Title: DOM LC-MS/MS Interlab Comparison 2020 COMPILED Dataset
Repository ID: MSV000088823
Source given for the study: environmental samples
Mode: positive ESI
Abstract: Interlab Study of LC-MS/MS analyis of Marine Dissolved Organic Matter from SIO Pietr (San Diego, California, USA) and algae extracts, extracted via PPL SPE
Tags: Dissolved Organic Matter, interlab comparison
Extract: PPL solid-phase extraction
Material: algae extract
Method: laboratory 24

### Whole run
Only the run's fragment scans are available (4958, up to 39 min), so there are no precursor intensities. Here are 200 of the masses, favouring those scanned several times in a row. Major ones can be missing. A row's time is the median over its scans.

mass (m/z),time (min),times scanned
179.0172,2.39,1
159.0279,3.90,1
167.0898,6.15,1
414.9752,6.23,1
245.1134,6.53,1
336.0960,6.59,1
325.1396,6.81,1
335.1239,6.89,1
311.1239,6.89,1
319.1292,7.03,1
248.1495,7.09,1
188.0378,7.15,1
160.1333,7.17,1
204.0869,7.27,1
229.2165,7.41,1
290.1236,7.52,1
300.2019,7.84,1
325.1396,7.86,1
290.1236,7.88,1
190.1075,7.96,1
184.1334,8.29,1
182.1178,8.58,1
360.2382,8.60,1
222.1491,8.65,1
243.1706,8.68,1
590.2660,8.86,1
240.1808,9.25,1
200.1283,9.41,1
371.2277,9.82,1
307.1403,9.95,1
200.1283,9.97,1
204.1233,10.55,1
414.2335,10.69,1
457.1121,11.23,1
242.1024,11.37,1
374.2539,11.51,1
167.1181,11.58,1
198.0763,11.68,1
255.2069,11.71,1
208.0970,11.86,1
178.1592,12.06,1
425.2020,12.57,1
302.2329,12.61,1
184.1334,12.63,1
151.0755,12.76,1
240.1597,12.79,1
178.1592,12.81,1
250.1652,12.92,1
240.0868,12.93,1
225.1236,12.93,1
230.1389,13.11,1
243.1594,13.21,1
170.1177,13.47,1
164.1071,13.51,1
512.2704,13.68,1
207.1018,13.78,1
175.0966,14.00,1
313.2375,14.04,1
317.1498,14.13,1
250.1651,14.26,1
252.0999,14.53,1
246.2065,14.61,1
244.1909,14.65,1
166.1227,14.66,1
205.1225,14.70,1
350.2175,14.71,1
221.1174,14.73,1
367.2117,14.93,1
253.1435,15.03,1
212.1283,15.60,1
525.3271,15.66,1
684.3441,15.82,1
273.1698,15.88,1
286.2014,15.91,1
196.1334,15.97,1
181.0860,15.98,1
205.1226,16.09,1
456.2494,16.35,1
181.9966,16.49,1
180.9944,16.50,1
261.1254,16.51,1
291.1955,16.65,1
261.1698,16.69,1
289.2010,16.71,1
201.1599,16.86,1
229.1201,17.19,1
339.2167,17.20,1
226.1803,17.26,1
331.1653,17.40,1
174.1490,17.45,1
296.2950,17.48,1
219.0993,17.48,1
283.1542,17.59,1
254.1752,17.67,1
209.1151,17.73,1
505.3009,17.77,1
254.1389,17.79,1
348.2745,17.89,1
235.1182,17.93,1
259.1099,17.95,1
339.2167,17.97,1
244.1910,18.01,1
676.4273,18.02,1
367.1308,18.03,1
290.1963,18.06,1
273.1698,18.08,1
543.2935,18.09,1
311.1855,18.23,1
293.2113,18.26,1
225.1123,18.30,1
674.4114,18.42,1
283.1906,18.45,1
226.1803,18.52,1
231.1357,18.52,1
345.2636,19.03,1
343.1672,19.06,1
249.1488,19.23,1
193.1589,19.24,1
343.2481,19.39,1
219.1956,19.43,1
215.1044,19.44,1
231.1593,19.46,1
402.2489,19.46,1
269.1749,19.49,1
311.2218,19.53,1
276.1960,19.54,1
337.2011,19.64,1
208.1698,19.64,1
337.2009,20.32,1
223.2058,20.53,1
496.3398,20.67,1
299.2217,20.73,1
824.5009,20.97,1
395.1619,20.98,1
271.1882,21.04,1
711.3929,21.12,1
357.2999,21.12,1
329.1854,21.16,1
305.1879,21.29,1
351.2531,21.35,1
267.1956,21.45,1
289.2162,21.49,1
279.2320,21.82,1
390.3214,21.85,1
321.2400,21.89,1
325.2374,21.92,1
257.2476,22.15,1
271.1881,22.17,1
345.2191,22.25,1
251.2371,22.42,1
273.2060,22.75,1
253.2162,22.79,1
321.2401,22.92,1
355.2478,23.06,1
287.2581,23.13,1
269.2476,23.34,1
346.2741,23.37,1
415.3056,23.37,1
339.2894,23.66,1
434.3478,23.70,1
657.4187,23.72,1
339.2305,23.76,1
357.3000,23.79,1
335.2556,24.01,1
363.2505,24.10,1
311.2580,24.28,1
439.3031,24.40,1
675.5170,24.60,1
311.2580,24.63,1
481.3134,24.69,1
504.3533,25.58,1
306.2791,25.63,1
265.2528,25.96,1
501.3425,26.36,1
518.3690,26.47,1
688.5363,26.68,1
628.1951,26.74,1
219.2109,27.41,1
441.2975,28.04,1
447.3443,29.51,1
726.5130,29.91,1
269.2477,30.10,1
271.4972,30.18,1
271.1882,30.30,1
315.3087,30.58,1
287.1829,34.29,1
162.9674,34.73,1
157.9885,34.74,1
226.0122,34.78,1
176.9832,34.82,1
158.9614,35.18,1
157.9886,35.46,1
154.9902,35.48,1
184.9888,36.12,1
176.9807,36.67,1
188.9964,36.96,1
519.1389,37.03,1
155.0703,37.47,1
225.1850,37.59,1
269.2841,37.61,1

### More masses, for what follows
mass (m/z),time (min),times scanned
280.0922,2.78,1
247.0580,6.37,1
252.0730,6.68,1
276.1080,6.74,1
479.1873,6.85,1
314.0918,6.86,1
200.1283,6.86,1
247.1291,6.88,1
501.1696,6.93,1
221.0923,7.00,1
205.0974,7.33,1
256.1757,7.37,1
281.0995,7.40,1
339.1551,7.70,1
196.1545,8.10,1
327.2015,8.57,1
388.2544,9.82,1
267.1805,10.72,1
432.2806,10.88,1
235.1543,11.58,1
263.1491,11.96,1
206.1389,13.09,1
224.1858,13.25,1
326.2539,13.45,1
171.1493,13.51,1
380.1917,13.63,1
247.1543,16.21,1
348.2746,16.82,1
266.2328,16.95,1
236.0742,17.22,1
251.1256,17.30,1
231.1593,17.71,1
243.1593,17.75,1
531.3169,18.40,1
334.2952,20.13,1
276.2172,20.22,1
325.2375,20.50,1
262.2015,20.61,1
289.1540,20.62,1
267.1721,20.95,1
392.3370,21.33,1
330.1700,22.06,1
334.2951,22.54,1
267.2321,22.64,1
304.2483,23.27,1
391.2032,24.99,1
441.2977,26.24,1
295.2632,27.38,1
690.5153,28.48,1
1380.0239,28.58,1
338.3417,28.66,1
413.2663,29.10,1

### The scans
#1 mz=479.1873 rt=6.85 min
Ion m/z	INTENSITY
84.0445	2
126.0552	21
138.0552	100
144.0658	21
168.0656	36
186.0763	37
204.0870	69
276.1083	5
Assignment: Assigned product ions: 204.0870 C8H14NO5+, 186.0763 C8H12NO4+, 168.0656 C8H10NO3+, 138.0552 C7H8NO2+. [M+H-H2O]+ of C19H32N2O13; probably (NAG)(NAM)-None, CC(=O)NC1C(OC2C(CO)OC(O)C(NC(C)=O)C2OC(C)C(=O)O)OC(CO)C(O)C1O or a near isomer. (p = 0.82). Class: Organooxygen compounds.
Ranked candidates: (NAG)(NAM)-None, CC(=O)NC1C(OC2C(CO)OC(O)C(NC(C)=O)C2OC(C)C(=O)O)OC(CO)C(O)C1O as [M+H-H2O]+ (48%) | (NAG)(anNAM)-None, CC(=O)NC1C(OC2C3COC(O3)C(NC(C)=O)C2OC(C)C(=O)O)OC(CO)C(O)C1O as [M+H]+ (7%) | beta-MurNAc-(1->4)-GlcpNAc, CC(=O)NC1C(O)OC(CO)C(OC2OC(CO)C(O)C(OC(C)C(=O)O)C2NC(C)=O)C1O as [M+H-H2O]+ (7%) | CC(=O)NC1C(OC(=O)C(C)OC2C(O)C(CO)OC(O)C2NC(C)=O)OC(CO)C(O)C1O as [M+H-H2O]+ (3%) | not listed (35%)

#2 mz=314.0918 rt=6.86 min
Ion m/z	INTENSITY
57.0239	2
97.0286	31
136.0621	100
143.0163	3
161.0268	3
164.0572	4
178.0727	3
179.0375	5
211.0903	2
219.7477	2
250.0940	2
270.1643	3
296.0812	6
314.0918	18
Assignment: C11H15N5O4S, [M+H]+: 5'-Deoxy-5'-(methylsulfinyl)adenosine or an isomer (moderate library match). CS(=O)CC1OC(n2cnc3c(N)ncnc32)C(O)C1O

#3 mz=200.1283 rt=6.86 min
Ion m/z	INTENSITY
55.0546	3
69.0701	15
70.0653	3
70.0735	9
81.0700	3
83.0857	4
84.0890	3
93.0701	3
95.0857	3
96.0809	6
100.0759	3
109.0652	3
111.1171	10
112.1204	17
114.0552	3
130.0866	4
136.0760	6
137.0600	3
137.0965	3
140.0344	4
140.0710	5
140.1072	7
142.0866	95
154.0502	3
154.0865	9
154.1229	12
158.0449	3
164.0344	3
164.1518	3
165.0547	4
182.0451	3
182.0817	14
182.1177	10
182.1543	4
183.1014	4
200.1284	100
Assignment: Tentatively CC(=O)CC(C)N1CCCC1C(=O)O (C10H17NO3, [M+H]+). (p = 0.54).
Ranked candidates for C10H17NO3 [M+H]+: CC(=O)CC(C)N1CCCC1C(=O)O (54%) | not listed (46%)

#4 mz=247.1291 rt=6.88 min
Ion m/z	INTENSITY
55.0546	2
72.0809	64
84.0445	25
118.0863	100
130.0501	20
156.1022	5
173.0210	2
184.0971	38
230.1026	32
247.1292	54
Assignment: Likely gamma-glutamylvaline, CC(C)C(NC(=O)CCC(N)C(=O)O)C(=O)O (C10H18N2O5, [M+H]+). (p = 0.70).
Ranked candidates for C10H18N2O5 [M+H]+: gamma-glutamylvaline, CC(C)C(NC(=O)CCC(N)C(=O)O)C(=O)O (70%) | 2-amino-5-[[(1S)-1-carboxybutyl]amino]-5-oxopentanoic acid, CCCC(NC(=O)CCC(N)C(=O)O)C(=O)O (4%) | not listed (26%)

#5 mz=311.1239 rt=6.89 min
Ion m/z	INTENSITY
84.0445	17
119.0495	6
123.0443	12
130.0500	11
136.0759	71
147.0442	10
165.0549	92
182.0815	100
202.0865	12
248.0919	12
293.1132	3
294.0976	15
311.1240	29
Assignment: [M+H]+, C14H18N2O6, NC(CCC(O)=NC(Cc1ccc(O)cc1)C(=O)O)C(=O)O, Glutamyltyrosine [level 2]

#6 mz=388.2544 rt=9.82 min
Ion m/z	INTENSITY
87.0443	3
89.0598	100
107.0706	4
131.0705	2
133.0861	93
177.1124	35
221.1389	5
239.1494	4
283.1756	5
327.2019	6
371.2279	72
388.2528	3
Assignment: Octaethylene glycol, OCCOCCOCCOCCOCCOCCOCCOCCO; C16H34O9, [M+NH4]+. No standard was run. (p = 0.92).
Ranked candidates for C16H34O9 [M+NH4]+: Octaethylene glycol, OCCOCCOCCOCCOCCOCCOCCOCCO (92%) | not listed (8%)

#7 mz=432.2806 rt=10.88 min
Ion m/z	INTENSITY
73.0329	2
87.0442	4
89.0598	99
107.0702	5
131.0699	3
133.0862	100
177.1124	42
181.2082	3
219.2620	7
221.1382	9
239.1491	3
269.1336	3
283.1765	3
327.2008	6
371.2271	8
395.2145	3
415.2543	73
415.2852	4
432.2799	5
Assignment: Likely Nonaethylene glycol, OCCOCCOCCOCCOCCOCCOCCOCCOCCO (C18H38O10, [M+NH4]+). (p = 0.87).
Ranked candidates for C18H38O10 [M+NH4]+: Nonaethylene glycol, OCCOCCOCCOCCOCCOCCOCCOCCOCCO (87%) | not listed (13%)

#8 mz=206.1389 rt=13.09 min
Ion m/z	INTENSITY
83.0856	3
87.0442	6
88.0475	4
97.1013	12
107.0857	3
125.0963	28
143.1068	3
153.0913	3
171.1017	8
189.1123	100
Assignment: Fragments: 189.1123 C9H17O4+, 171.1017 C9H15O3+, 125.0963 C8H13O+, 97.1013 C7H13+. Likely Azelaic acid, O=C(O)CCCCCCCC(=O)O (C9H16O4, [M+NH4]+). (p = 0.90). Class: Fatty Acyls.
Ranked candidates for C9H16O4 [M+NH4]+: Azelaic acid, O=C(O)CCCCCCCC(=O)O (90%) | not listed (10%)

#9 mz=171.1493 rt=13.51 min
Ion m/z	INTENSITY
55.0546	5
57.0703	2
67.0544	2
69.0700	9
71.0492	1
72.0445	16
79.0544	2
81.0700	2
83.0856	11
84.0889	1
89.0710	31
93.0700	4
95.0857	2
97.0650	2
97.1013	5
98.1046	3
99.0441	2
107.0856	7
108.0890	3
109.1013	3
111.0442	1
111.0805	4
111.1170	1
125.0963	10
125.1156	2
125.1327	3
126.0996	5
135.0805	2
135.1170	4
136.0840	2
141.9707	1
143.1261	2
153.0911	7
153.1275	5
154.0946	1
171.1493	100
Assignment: Tentatively 3-Cyclohexyl-1,1-dimethylurea, CN(C)C(=O)NC1CCCCC1 (C9H18N2O, [M+H]+). (p = 0.50).
Ranked candidates for C9H18N2O [M+H]+: 3-Cyclohexyl-1,1-dimethylurea, CN(C)C(=O)NC1CCCCC1 (50%) | not listed (50%)

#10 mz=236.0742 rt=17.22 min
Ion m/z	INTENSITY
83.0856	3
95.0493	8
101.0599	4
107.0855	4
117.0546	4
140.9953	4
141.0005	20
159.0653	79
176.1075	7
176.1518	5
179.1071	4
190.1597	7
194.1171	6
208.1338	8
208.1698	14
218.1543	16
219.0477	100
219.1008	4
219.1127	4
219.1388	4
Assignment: Assigned ions: 219.0477 C12H11O2S+, 176.1075 C11H14NO+, 141.0005 C6H5O2S+, 107.0855 C8H11+, 95.0493 C6H7O+. Likely Diphenylsulfone, O=S(=O)(c1ccccc1)c1ccccc1 (C12H10O2S, [M+NH4]+). (p = 0.80). Class: Benzene and substituted derivatives.
Ranked candidates for C12H10O2S [M+NH4]+: Diphenylsulfone, O=S(=O)(c1ccccc1)c1ccccc1 (80%) | not listed (20%)

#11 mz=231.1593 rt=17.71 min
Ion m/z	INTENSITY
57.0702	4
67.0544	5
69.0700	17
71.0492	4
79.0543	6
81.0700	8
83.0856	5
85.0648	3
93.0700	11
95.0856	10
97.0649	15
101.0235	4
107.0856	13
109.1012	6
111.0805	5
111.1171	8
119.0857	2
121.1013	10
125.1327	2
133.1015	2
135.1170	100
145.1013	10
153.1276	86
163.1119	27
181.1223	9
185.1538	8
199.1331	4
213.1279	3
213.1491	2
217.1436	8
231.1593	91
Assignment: Assigned ions: 153.1276 C10H17O+, 135.1170 C10H15+. Tentatively 11-methoxy-11-oxoundecanoic acid, COC(=O)CCCCCCCCCC(=O)O or a related isomer (C12H22O4, [M+H]+). (p = 0.51).
Ranked candidates for C12H22O4 [M+H]+: 11-methoxy-11-oxoundecanoic acid, COC(=O)CCCCCCCCCC(=O)O (11%) | Dodecanedioic acid, O=C(O)CCCCCCCCCCC(=O)O (11%) | not listed (78%)

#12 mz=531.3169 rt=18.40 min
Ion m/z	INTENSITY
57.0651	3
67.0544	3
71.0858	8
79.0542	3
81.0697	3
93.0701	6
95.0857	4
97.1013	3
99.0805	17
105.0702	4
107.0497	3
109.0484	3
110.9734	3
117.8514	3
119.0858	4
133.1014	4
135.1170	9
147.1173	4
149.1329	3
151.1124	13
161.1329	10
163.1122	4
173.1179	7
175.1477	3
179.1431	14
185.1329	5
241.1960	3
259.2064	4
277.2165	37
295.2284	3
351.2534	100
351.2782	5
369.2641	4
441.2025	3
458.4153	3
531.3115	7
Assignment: Tentatively the lipid MGMG 18:3;O (C27H46O10, [M+H]+). (p = 0.57)

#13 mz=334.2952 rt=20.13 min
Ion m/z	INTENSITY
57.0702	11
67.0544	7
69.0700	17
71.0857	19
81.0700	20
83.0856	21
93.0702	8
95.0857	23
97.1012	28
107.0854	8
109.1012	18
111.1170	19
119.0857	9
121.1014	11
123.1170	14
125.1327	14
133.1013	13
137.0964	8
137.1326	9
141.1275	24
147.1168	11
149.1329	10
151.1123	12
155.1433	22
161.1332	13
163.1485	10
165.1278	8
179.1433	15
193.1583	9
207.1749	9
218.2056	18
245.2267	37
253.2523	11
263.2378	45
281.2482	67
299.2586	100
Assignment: C18H36O4, [M+NH4]+: 9,10-Dihydroxystearic acid or an isomer (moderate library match). CCCCCCCCC(O)C(O)CCCCCCCC(=O)O Chain, branch and double-bond positions are not determined.

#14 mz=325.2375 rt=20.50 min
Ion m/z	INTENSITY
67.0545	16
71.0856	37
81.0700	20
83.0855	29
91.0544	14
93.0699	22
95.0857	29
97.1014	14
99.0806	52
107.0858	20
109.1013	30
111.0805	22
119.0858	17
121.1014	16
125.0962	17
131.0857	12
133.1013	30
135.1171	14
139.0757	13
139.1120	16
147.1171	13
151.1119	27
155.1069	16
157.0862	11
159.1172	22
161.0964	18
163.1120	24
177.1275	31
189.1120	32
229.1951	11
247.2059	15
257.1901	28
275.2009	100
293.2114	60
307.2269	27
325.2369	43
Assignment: Tentatively the lipid FA 18:3;O2 methyl ester (C19H32O4, [M+H]+). (p = 0.51)

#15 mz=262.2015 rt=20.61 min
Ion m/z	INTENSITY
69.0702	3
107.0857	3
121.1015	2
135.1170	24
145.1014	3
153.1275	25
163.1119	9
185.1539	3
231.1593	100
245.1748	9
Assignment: Assigned ions: 245.1748 C13H25O4+, 231.1593 C12H23O4+, 163.1119 C11H15O+, 153.1275 C10H17O+, 135.1170 C10H15+. Tentatively Dimethyl undecanedioate, COC(=O)CCCCCCCCCC(=O)OC or a related isomer (C13H24O4, [M+NH4]+). (p = 0.52).
Ranked candidates for C13H24O4 [M+NH4]+: Dimethyl undecanedioate, COC(=O)CCCCCCCCCC(=O)OC (49%) | Brassylic acid, O=C(O)CCCCCCCCCCCC(=O)O (3%) | 12-methoxy-12-oxododecanoic acid, COC(=O)CCCCCCCCCCC(=O)O (3%) | not listed (45%)

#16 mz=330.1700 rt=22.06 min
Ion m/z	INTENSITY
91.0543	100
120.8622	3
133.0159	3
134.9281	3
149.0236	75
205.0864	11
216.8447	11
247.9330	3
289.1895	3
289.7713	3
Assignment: [M+NH4]+ of C19H20O4; probably Benzyl butyl phthalate, CCCCOC(=O)c1ccccc1C(=O)OCc1ccccc1 or a near isomer. (p = 0.79)

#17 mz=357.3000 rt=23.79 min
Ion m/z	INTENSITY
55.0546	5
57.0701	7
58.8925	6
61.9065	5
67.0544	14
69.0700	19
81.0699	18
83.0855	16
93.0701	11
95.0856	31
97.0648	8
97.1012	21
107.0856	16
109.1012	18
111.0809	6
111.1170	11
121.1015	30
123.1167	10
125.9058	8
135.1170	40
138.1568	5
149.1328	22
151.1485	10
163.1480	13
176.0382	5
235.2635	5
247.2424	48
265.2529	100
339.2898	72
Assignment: [M+H]+ of MG 18:1, C21H40O4; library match, given at the level the spectrum supports. The chain is known only by its carbons and double bonds.

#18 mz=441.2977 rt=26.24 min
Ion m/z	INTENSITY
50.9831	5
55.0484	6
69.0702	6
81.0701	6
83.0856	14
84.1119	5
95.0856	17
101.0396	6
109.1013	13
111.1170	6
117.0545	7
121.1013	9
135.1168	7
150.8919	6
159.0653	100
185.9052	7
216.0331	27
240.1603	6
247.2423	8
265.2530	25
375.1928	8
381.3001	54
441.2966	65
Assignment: Tentatively Diisononyl phthalate, CC(C)CCCCCCOC(=O)c1ccccc1C(=O)OCCCCCCC(C)C or a related isomer (C26H42O4, [M+Na]+). This ion alone may not settle the call. (p = 0.53)

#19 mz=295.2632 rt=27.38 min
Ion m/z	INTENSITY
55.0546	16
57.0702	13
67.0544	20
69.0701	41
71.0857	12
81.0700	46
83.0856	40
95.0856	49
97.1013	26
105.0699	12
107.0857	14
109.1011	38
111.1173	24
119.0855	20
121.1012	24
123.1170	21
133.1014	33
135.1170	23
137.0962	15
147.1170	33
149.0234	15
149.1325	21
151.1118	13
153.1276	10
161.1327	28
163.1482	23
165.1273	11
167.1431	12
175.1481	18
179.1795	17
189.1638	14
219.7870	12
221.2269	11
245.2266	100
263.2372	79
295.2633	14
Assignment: Assigned product ions: 263.2372 C18H31O+, 245.2266 C18H29+, 95.0856 C7H11+, 81.0700 C6H9+. Tentatively the lipid FA 18:1;O methyl ester (C19H36O3, [M+H-H2O]+). (p = 0.65)

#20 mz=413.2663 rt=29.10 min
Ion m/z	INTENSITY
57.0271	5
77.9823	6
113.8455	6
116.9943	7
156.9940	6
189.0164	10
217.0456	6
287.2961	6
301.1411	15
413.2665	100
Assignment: Tentatively Dioctyl Phthalate, CCCCCCCCOC(=O)c1ccccc1C(=O)OCCCCCCCC or a related isomer (C24H38O4, [M+Na]+).

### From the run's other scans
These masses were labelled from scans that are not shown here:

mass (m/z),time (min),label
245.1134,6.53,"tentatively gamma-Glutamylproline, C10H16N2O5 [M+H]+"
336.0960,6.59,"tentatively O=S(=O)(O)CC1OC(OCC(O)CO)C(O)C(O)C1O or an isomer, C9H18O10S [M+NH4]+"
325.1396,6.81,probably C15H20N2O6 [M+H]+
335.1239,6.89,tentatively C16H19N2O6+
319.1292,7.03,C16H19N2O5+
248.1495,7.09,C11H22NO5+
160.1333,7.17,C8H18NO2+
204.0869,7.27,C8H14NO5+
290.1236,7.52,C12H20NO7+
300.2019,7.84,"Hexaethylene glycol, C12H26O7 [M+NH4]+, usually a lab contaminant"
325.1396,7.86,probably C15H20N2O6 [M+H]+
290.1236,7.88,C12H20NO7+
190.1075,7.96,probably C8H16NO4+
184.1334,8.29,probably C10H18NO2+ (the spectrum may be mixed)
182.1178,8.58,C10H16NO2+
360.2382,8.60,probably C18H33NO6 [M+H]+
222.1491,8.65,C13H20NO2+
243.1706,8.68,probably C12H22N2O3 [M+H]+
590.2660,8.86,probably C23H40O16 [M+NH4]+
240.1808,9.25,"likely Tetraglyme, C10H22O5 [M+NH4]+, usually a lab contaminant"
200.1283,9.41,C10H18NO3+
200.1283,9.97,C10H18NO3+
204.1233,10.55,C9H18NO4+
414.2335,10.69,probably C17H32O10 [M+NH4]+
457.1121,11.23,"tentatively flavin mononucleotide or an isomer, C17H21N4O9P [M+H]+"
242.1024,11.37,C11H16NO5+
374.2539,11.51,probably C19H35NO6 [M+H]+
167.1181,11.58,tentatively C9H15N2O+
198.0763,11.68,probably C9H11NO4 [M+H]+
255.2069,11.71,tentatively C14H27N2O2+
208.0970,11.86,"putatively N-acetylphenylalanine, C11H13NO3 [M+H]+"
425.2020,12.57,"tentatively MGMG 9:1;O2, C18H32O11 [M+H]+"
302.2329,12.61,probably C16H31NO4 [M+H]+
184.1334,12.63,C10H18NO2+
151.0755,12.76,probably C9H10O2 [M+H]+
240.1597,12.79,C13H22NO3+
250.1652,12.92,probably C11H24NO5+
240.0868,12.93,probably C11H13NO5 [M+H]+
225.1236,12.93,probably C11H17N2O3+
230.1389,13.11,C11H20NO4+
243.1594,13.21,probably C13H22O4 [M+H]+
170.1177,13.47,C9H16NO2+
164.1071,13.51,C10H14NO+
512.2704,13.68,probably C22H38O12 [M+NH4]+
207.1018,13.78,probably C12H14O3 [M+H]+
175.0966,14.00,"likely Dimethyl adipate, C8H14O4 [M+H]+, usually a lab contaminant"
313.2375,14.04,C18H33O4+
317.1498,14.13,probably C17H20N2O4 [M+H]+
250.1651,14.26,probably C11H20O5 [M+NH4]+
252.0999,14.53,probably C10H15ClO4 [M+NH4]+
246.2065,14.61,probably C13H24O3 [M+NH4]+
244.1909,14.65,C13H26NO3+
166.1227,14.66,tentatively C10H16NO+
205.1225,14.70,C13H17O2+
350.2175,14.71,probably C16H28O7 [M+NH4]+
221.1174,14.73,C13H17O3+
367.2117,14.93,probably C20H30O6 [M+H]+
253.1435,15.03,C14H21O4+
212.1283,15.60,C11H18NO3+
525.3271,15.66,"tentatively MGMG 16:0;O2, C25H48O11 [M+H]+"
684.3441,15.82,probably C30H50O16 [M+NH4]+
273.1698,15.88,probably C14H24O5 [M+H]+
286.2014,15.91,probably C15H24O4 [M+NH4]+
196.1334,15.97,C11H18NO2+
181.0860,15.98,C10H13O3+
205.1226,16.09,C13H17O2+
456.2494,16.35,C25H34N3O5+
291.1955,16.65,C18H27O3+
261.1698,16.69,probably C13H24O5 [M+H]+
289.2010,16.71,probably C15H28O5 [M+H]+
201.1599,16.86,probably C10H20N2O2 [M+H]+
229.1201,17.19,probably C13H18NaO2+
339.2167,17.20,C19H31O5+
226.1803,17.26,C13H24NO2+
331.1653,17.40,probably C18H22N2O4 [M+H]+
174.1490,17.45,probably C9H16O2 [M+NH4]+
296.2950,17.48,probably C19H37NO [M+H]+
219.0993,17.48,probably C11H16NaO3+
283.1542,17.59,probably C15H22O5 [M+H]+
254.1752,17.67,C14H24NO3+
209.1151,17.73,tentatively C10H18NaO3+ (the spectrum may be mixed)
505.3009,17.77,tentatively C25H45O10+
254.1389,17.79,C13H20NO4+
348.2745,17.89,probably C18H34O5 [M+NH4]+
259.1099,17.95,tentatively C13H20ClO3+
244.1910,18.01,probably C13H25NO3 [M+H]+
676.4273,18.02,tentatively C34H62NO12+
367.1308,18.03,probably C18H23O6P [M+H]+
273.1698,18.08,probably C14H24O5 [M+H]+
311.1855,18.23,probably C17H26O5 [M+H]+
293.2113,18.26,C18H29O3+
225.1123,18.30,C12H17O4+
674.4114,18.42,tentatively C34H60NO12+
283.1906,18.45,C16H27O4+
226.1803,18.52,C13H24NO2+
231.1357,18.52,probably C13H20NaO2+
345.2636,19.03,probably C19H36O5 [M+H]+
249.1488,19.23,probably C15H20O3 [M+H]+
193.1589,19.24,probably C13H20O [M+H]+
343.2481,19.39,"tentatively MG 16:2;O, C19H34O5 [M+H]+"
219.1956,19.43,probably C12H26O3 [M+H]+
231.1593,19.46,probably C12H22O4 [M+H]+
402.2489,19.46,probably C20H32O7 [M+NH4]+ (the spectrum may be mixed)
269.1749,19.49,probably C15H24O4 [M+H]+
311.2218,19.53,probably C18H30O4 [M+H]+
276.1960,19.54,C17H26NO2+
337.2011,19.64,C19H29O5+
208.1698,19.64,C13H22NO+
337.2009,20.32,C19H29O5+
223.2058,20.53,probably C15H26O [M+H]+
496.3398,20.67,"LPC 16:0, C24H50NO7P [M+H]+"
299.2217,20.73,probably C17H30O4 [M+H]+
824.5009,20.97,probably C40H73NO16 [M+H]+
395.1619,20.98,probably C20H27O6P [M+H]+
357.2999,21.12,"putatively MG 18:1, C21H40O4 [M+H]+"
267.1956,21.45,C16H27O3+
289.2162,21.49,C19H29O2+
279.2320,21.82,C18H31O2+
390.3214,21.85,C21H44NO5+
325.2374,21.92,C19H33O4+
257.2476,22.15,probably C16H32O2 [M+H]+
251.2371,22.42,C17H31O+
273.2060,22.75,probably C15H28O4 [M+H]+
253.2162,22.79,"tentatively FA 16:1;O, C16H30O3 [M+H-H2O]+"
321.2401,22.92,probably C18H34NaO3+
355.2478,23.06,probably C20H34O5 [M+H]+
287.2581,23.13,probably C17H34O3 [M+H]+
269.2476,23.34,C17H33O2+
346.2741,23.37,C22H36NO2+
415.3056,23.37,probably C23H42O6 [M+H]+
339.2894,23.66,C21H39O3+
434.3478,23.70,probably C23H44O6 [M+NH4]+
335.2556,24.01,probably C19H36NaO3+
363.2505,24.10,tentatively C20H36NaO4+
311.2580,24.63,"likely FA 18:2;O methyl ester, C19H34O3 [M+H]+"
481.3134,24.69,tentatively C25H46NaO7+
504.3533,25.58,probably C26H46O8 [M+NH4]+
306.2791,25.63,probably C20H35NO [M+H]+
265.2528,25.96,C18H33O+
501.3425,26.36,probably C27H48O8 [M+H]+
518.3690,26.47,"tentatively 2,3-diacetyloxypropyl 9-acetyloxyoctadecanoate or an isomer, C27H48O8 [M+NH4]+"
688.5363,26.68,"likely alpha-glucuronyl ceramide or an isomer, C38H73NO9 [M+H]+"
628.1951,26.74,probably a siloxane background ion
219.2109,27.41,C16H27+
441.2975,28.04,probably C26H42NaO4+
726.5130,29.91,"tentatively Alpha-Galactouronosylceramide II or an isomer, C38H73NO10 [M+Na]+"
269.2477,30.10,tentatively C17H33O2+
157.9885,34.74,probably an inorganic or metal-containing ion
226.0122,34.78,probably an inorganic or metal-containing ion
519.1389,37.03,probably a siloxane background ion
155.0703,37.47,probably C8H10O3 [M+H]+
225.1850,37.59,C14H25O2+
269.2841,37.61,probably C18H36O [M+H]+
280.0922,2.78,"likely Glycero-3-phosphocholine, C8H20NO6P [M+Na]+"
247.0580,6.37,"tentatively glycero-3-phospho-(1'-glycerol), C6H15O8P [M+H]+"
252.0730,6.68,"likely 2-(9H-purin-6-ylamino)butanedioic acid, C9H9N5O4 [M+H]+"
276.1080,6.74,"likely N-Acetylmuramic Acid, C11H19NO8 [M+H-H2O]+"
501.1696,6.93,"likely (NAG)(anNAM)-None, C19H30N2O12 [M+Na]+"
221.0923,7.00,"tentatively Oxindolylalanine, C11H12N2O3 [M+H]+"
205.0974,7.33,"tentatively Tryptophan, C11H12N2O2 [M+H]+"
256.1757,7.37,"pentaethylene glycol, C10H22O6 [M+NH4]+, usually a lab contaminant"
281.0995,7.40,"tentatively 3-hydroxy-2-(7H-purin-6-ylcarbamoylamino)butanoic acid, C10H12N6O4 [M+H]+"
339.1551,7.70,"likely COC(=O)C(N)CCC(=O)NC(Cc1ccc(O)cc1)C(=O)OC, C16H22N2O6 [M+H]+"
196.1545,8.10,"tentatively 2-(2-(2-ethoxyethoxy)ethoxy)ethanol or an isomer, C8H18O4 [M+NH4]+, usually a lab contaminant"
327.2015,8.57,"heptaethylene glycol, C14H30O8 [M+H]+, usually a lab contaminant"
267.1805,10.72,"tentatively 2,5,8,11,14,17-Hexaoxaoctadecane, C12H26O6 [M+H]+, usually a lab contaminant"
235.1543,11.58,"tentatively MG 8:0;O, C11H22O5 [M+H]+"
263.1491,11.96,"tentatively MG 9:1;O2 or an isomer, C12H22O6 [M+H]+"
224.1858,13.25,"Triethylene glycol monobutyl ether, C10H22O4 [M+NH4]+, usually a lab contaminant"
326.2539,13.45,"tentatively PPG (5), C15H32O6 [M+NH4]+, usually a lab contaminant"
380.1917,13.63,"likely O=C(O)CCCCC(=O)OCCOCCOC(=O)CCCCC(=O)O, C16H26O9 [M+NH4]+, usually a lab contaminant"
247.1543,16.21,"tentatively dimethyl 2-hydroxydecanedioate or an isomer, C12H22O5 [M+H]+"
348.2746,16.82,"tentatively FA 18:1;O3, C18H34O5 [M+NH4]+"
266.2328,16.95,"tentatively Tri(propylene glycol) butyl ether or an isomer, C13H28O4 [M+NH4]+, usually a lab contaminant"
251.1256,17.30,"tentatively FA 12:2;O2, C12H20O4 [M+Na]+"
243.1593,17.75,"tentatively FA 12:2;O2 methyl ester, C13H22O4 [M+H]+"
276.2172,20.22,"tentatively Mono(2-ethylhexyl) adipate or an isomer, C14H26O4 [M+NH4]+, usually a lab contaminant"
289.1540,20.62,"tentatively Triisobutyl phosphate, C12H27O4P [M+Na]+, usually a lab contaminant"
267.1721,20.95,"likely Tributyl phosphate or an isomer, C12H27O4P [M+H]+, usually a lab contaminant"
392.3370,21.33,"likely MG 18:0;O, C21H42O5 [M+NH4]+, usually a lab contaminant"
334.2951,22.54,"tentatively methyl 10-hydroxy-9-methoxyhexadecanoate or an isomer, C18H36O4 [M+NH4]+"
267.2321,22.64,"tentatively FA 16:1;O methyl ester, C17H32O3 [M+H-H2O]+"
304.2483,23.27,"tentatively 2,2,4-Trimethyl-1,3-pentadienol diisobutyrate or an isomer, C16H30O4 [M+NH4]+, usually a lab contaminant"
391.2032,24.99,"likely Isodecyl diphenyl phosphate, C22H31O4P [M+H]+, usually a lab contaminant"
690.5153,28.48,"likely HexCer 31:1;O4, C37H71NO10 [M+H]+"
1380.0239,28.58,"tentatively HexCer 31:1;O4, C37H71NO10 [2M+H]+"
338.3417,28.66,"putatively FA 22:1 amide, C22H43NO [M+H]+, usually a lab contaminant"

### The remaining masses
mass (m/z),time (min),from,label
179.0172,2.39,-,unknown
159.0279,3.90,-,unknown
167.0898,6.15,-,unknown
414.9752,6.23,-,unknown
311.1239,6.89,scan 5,"putatively Glutamyltyrosine, C14H18N2O6 [M+H]+"
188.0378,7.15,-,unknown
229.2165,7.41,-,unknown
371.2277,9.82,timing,"probably [M+H]+ of the molecule that gives 388.2544 (Octaethylene glycol), usually a lab contaminant"
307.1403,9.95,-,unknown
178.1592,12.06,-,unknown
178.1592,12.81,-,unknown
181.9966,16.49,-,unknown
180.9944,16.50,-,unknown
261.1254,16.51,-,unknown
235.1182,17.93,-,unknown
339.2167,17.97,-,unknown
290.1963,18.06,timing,probably [M+NH4]+ of the molecule that gives 273.1698 (C14H24O5)
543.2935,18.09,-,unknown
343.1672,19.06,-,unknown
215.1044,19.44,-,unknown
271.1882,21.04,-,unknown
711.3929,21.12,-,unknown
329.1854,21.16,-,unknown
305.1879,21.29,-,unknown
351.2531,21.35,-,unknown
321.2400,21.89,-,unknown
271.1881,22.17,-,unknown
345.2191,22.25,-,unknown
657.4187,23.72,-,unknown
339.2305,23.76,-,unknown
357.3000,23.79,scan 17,"putatively MG 18:1, C21H40O4 [M+H]+"
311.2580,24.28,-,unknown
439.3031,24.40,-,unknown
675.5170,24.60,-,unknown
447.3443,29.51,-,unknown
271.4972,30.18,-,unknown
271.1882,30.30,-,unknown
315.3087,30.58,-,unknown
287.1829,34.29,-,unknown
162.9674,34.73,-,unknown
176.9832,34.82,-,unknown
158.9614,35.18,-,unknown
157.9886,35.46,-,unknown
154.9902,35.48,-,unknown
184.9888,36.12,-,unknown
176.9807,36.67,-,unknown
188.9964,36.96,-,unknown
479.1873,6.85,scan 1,"likely (NAG)(NAM)-None or an isomer, C19H32N2O13 [M+H-H2O]+"
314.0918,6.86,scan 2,"tentatively 5'-Deoxy-5'-(methylsulfinyl)adenosine or an isomer, C11H15N5O4S [M+H]+"
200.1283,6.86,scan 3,"tentatively CC(=O)CC(C)N1CCCC1C(=O)O, C10H17NO3 [M+H]+"
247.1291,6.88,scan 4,"likely gamma-glutamylvaline, C10H18N2O5 [M+H]+"
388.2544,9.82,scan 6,"Octaethylene glycol, C16H34O9 [M+NH4]+, usually a lab contaminant"
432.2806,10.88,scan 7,"likely Nonaethylene glycol, C18H38O10 [M+NH4]+, usually a lab contaminant"
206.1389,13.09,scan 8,"likely Azelaic acid, C9H16O4 [M+NH4]+"
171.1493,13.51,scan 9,"tentatively 3-Cyclohexyl-1,1-dimethylurea, C9H18N2O [M+H]+"
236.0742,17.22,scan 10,"likely Diphenylsulfone, C12H10O2S [M+NH4]+, usually a lab contaminant"
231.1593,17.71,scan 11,"tentatively 11-methoxy-11-oxoundecanoic acid or an isomer, C12H22O4 [M+H]+"
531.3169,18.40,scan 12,"tentatively MGMG 18:3;O, C27H46O10 [M+H]+"
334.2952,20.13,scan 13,"tentatively 9,10-Dihydroxystearic acid or an isomer, C18H36O4 [M+NH4]+"
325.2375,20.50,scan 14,"tentatively FA 18:3;O2 methyl ester, C19H32O4 [M+H]+"
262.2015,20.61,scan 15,"tentatively Dimethyl undecanedioate or an isomer, C13H24O4 [M+NH4]+, usually a lab contaminant"
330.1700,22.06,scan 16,"likely Benzyl butyl phthalate or an isomer, C19H20O4 [M+NH4]+, usually a lab contaminant"
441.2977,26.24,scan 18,"tentatively Diisononyl phthalate or an isomer, C26H42O4 [M+Na]+, usually a lab contaminant"
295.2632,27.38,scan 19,"tentatively FA 18:1;O methyl ester, C19H36O3 [M+H-H2O]+"
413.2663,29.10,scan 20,"tentatively Dioctyl Phthalate or an isomer, C24H38O4 [M+Na]+, usually a lab contaminant"

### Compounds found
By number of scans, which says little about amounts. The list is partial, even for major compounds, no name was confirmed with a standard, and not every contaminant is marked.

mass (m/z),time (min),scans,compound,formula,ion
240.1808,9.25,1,"likely Tetraglyme, usually a lab contaminant",C10H22O5,[M+NH4]+
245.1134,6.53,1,tentatively gamma-Glutamylproline,C10H16N2O5,[M+H]+
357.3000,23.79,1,putatively MG 18:1,C21H40O4,[M+H]+
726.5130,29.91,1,tentatively Alpha-Galactouronosylceramide II or an isomer,C38H73NO10,[M+Na]+
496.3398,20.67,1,LPC 16:0,C24H50NO7P,[M+H]+
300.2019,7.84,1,"Hexaethylene glycol, usually a lab contaminant",C12H26O7,[M+NH4]+
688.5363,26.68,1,likely alpha-glucuronyl ceramide or an isomer,C38H73NO9,[M+H]+
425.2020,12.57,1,tentatively MGMG 9:1;O2,C18H32O11,[M+H]+
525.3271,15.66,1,tentatively MGMG 16:0;O2,C25H48O11,[M+H]+
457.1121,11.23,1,tentatively flavin mononucleotide or an isomer,C17H21N4O9P,[M+H]+
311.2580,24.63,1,likely FA 18:2;O methyl ester,C19H34O3,[M+H]+
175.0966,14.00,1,"likely Dimethyl adipate, usually a lab contaminant",C8H14O4,[M+H]+
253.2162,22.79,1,tentatively FA 16:1;O,C16H30O3,[M+H-H2O]+
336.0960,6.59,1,tentatively O=S(=O)(O)CC1OC(OCC(O)CO)C(O)C(O)C1O or an isomer,C9H18O10S,[M+NH4]+
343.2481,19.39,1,tentatively MG 16:2;O,C19H34O5,[M+H]+
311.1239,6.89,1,putatively Glutamyltyrosine,C14H18N2O6,[M+H]+
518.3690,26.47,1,"tentatively 2,3-diacetyloxypropyl 9-acetyloxyoctadecanoate or an isomer",C27H48O8,[M+NH4]+
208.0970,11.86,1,putatively N-acetylphenylalanine,C11H13NO3,[M+H]+
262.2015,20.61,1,"tentatively Dimethyl undecanedioate or an isomer, usually a lab contaminant",C13H24O4,[M+NH4]+
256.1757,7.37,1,"pentaethylene glycol, usually a lab contaminant",C10H22O6,[M+NH4]+
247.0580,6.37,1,tentatively glycero-3-phospho-(1'-glycerol),C6H15O8P,[M+H]+
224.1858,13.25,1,"Triethylene glycol monobutyl ether, usually a lab contaminant",C10H22O4,[M+NH4]+
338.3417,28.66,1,"putatively FA 22:1 amide, usually a lab contaminant",C22H43NO,[M+H]+
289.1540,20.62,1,"tentatively Triisobutyl phosphate, usually a lab contaminant",C12H27O4P,[M+Na]+
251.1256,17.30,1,tentatively FA 12:2;O2,C12H20O4,[M+Na]+
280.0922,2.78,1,likely Glycero-3-phosphocholine,C8H20NO6P,[M+Na]+
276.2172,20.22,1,"tentatively Mono(2-ethylhexyl) adipate or an isomer, usually a lab contaminant",C14H26O4,[M+NH4]+
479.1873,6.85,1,likely (NAG)(NAM)-None or an isomer,C19H32N2O13,[M+H-H2O]+
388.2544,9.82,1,"Octaethylene glycol, usually a lab contaminant",C16H34O9,[M+NH4]+
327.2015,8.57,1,"heptaethylene glycol, usually a lab contaminant",C14H30O8,[M+H]+
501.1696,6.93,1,likely (NAG)(anNAM)-None,C19H30N2O12,[M+Na]+
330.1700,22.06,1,"likely Benzyl butyl phthalate or an isomer, usually a lab contaminant",C19H20O4,[M+NH4]+
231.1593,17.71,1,tentatively 11-methoxy-11-oxoundecanoic acid or an isomer,C12H22O4,[M+H]+
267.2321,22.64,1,tentatively FA 16:1;O methyl ester,C17H32O3,[M+H-H2O]+
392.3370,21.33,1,"likely MG 18:0;O, usually a lab contaminant",C21H42O5,[M+NH4]+
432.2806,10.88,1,"likely Nonaethylene glycol, usually a lab contaminant",C18H38O10,[M+NH4]+
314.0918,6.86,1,tentatively 5'-Deoxy-5'-(methylsulfinyl)adenosine or an isomer,C11H15N5O4S,[M+H]+
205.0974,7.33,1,tentatively Tryptophan,C11H12N2O2,[M+H]+
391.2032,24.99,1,"likely Isodecyl diphenyl phosphate, usually a lab contaminant",C22H31O4P,[M+H]+
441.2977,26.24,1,"tentatively Diisononyl phthalate or an isomer, usually a lab contaminant",C26H42O4,[M+Na]+
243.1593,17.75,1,tentatively FA 12:2;O2 methyl ester,C13H22O4,[M+H]+
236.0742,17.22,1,"likely Diphenylsulfone, usually a lab contaminant",C12H10O2S,[M+NH4]+
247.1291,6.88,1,likely gamma-glutamylvaline,C10H18N2O5,[M+H]+
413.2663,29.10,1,"tentatively Dioctyl Phthalate or an isomer, usually a lab contaminant",C24H38O4,[M+Na]+
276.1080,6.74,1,likely N-Acetylmuramic Acid,C11H19NO8,[M+H-H2O]+
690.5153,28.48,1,likely HexCer 31:1;O4,C37H71NO10,[M+H]+
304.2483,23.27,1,"tentatively 2,2,4-Trimethyl-1,3-pentadienol diisobutyrate or an isomer, usually a lab contaminant",C16H30O4,[M+NH4]+
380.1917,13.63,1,"likely O=C(O)CCCCC(=O)OCCOCCOC(=O)CCCCC(=O)O, usually a lab contaminant",C16H26O9,[M+NH4]+
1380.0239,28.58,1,tentatively HexCer 31:1;O4,C37H71NO10,[2M+H]+
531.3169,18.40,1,tentatively MGMG 18:3;O,C27H46O10,[M+H]+
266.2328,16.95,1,"tentatively Tri(propylene glycol) butyl ether or an isomer, usually a lab contaminant",C13H28O4,[M+NH4]+
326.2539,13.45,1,"tentatively PPG (5), usually a lab contaminant",C15H32O6,[M+NH4]+
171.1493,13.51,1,"tentatively 3-Cyclohexyl-1,1-dimethylurea",C9H18N2O,[M+H]+
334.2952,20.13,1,"tentatively 9,10-Dihydroxystearic acid or an isomer",C18H36O4,[M+NH4]+
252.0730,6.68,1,likely 2-(9H-purin-6-ylamino)butanedioic acid,C9H9N5O4,[M+H]+
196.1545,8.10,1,"tentatively 2-(2-(2-ethoxyethoxy)ethoxy)ethanol or an isomer, usually a lab contaminant",C8H18O4,[M+NH4]+
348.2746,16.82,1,tentatively FA 18:1;O3,C18H34O5,[M+NH4]+
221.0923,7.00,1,tentatively Oxindolylalanine,C11H12N2O3,[M+H]+
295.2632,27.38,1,tentatively FA 18:1;O methyl ester,C19H36O3,[M+H-H2O]+
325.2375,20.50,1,tentatively FA 18:3;O2 methyl ester,C19H32O4,[M+H]+
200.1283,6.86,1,tentatively CC(=O)CC(C)N1CCCC1C(=O)O,C10H17NO3,[M+H]+
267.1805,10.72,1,"tentatively 2,5,8,11,14,17-Hexaoxaoctadecane, usually a lab contaminant",C12H26O6,[M+H]+
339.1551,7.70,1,likely COC(=O)C(N)CCC(=O)NC(Cc1ccc(O)cc1)C(=O)OC,C16H22N2O6,[M+H]+
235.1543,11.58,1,tentatively MG 8:0;O,C11H22O5,[M+H]+
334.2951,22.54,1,tentatively methyl 10-hydroxy-9-methoxyhexadecanoate or an isomer,C18H36O4,[M+NH4]+
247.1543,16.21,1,tentatively dimethyl 2-hydroxydecanedioate or an isomer,C12H22O5,[M+H]+
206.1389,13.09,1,likely Azelaic acid,C9H16O4,[M+NH4]+
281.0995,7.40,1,tentatively 3-hydroxy-2-(7H-purin-6-ylcarbamoylamino)butanoic acid,C10H12N6O4,[M+H]+
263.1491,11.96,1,tentatively MG 9:1;O2 or an isomer,C12H22O6,[M+H]+
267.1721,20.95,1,"likely Tributyl phosphate or an isomer, usually a lab contaminant",C12H27O4P,[M+H]+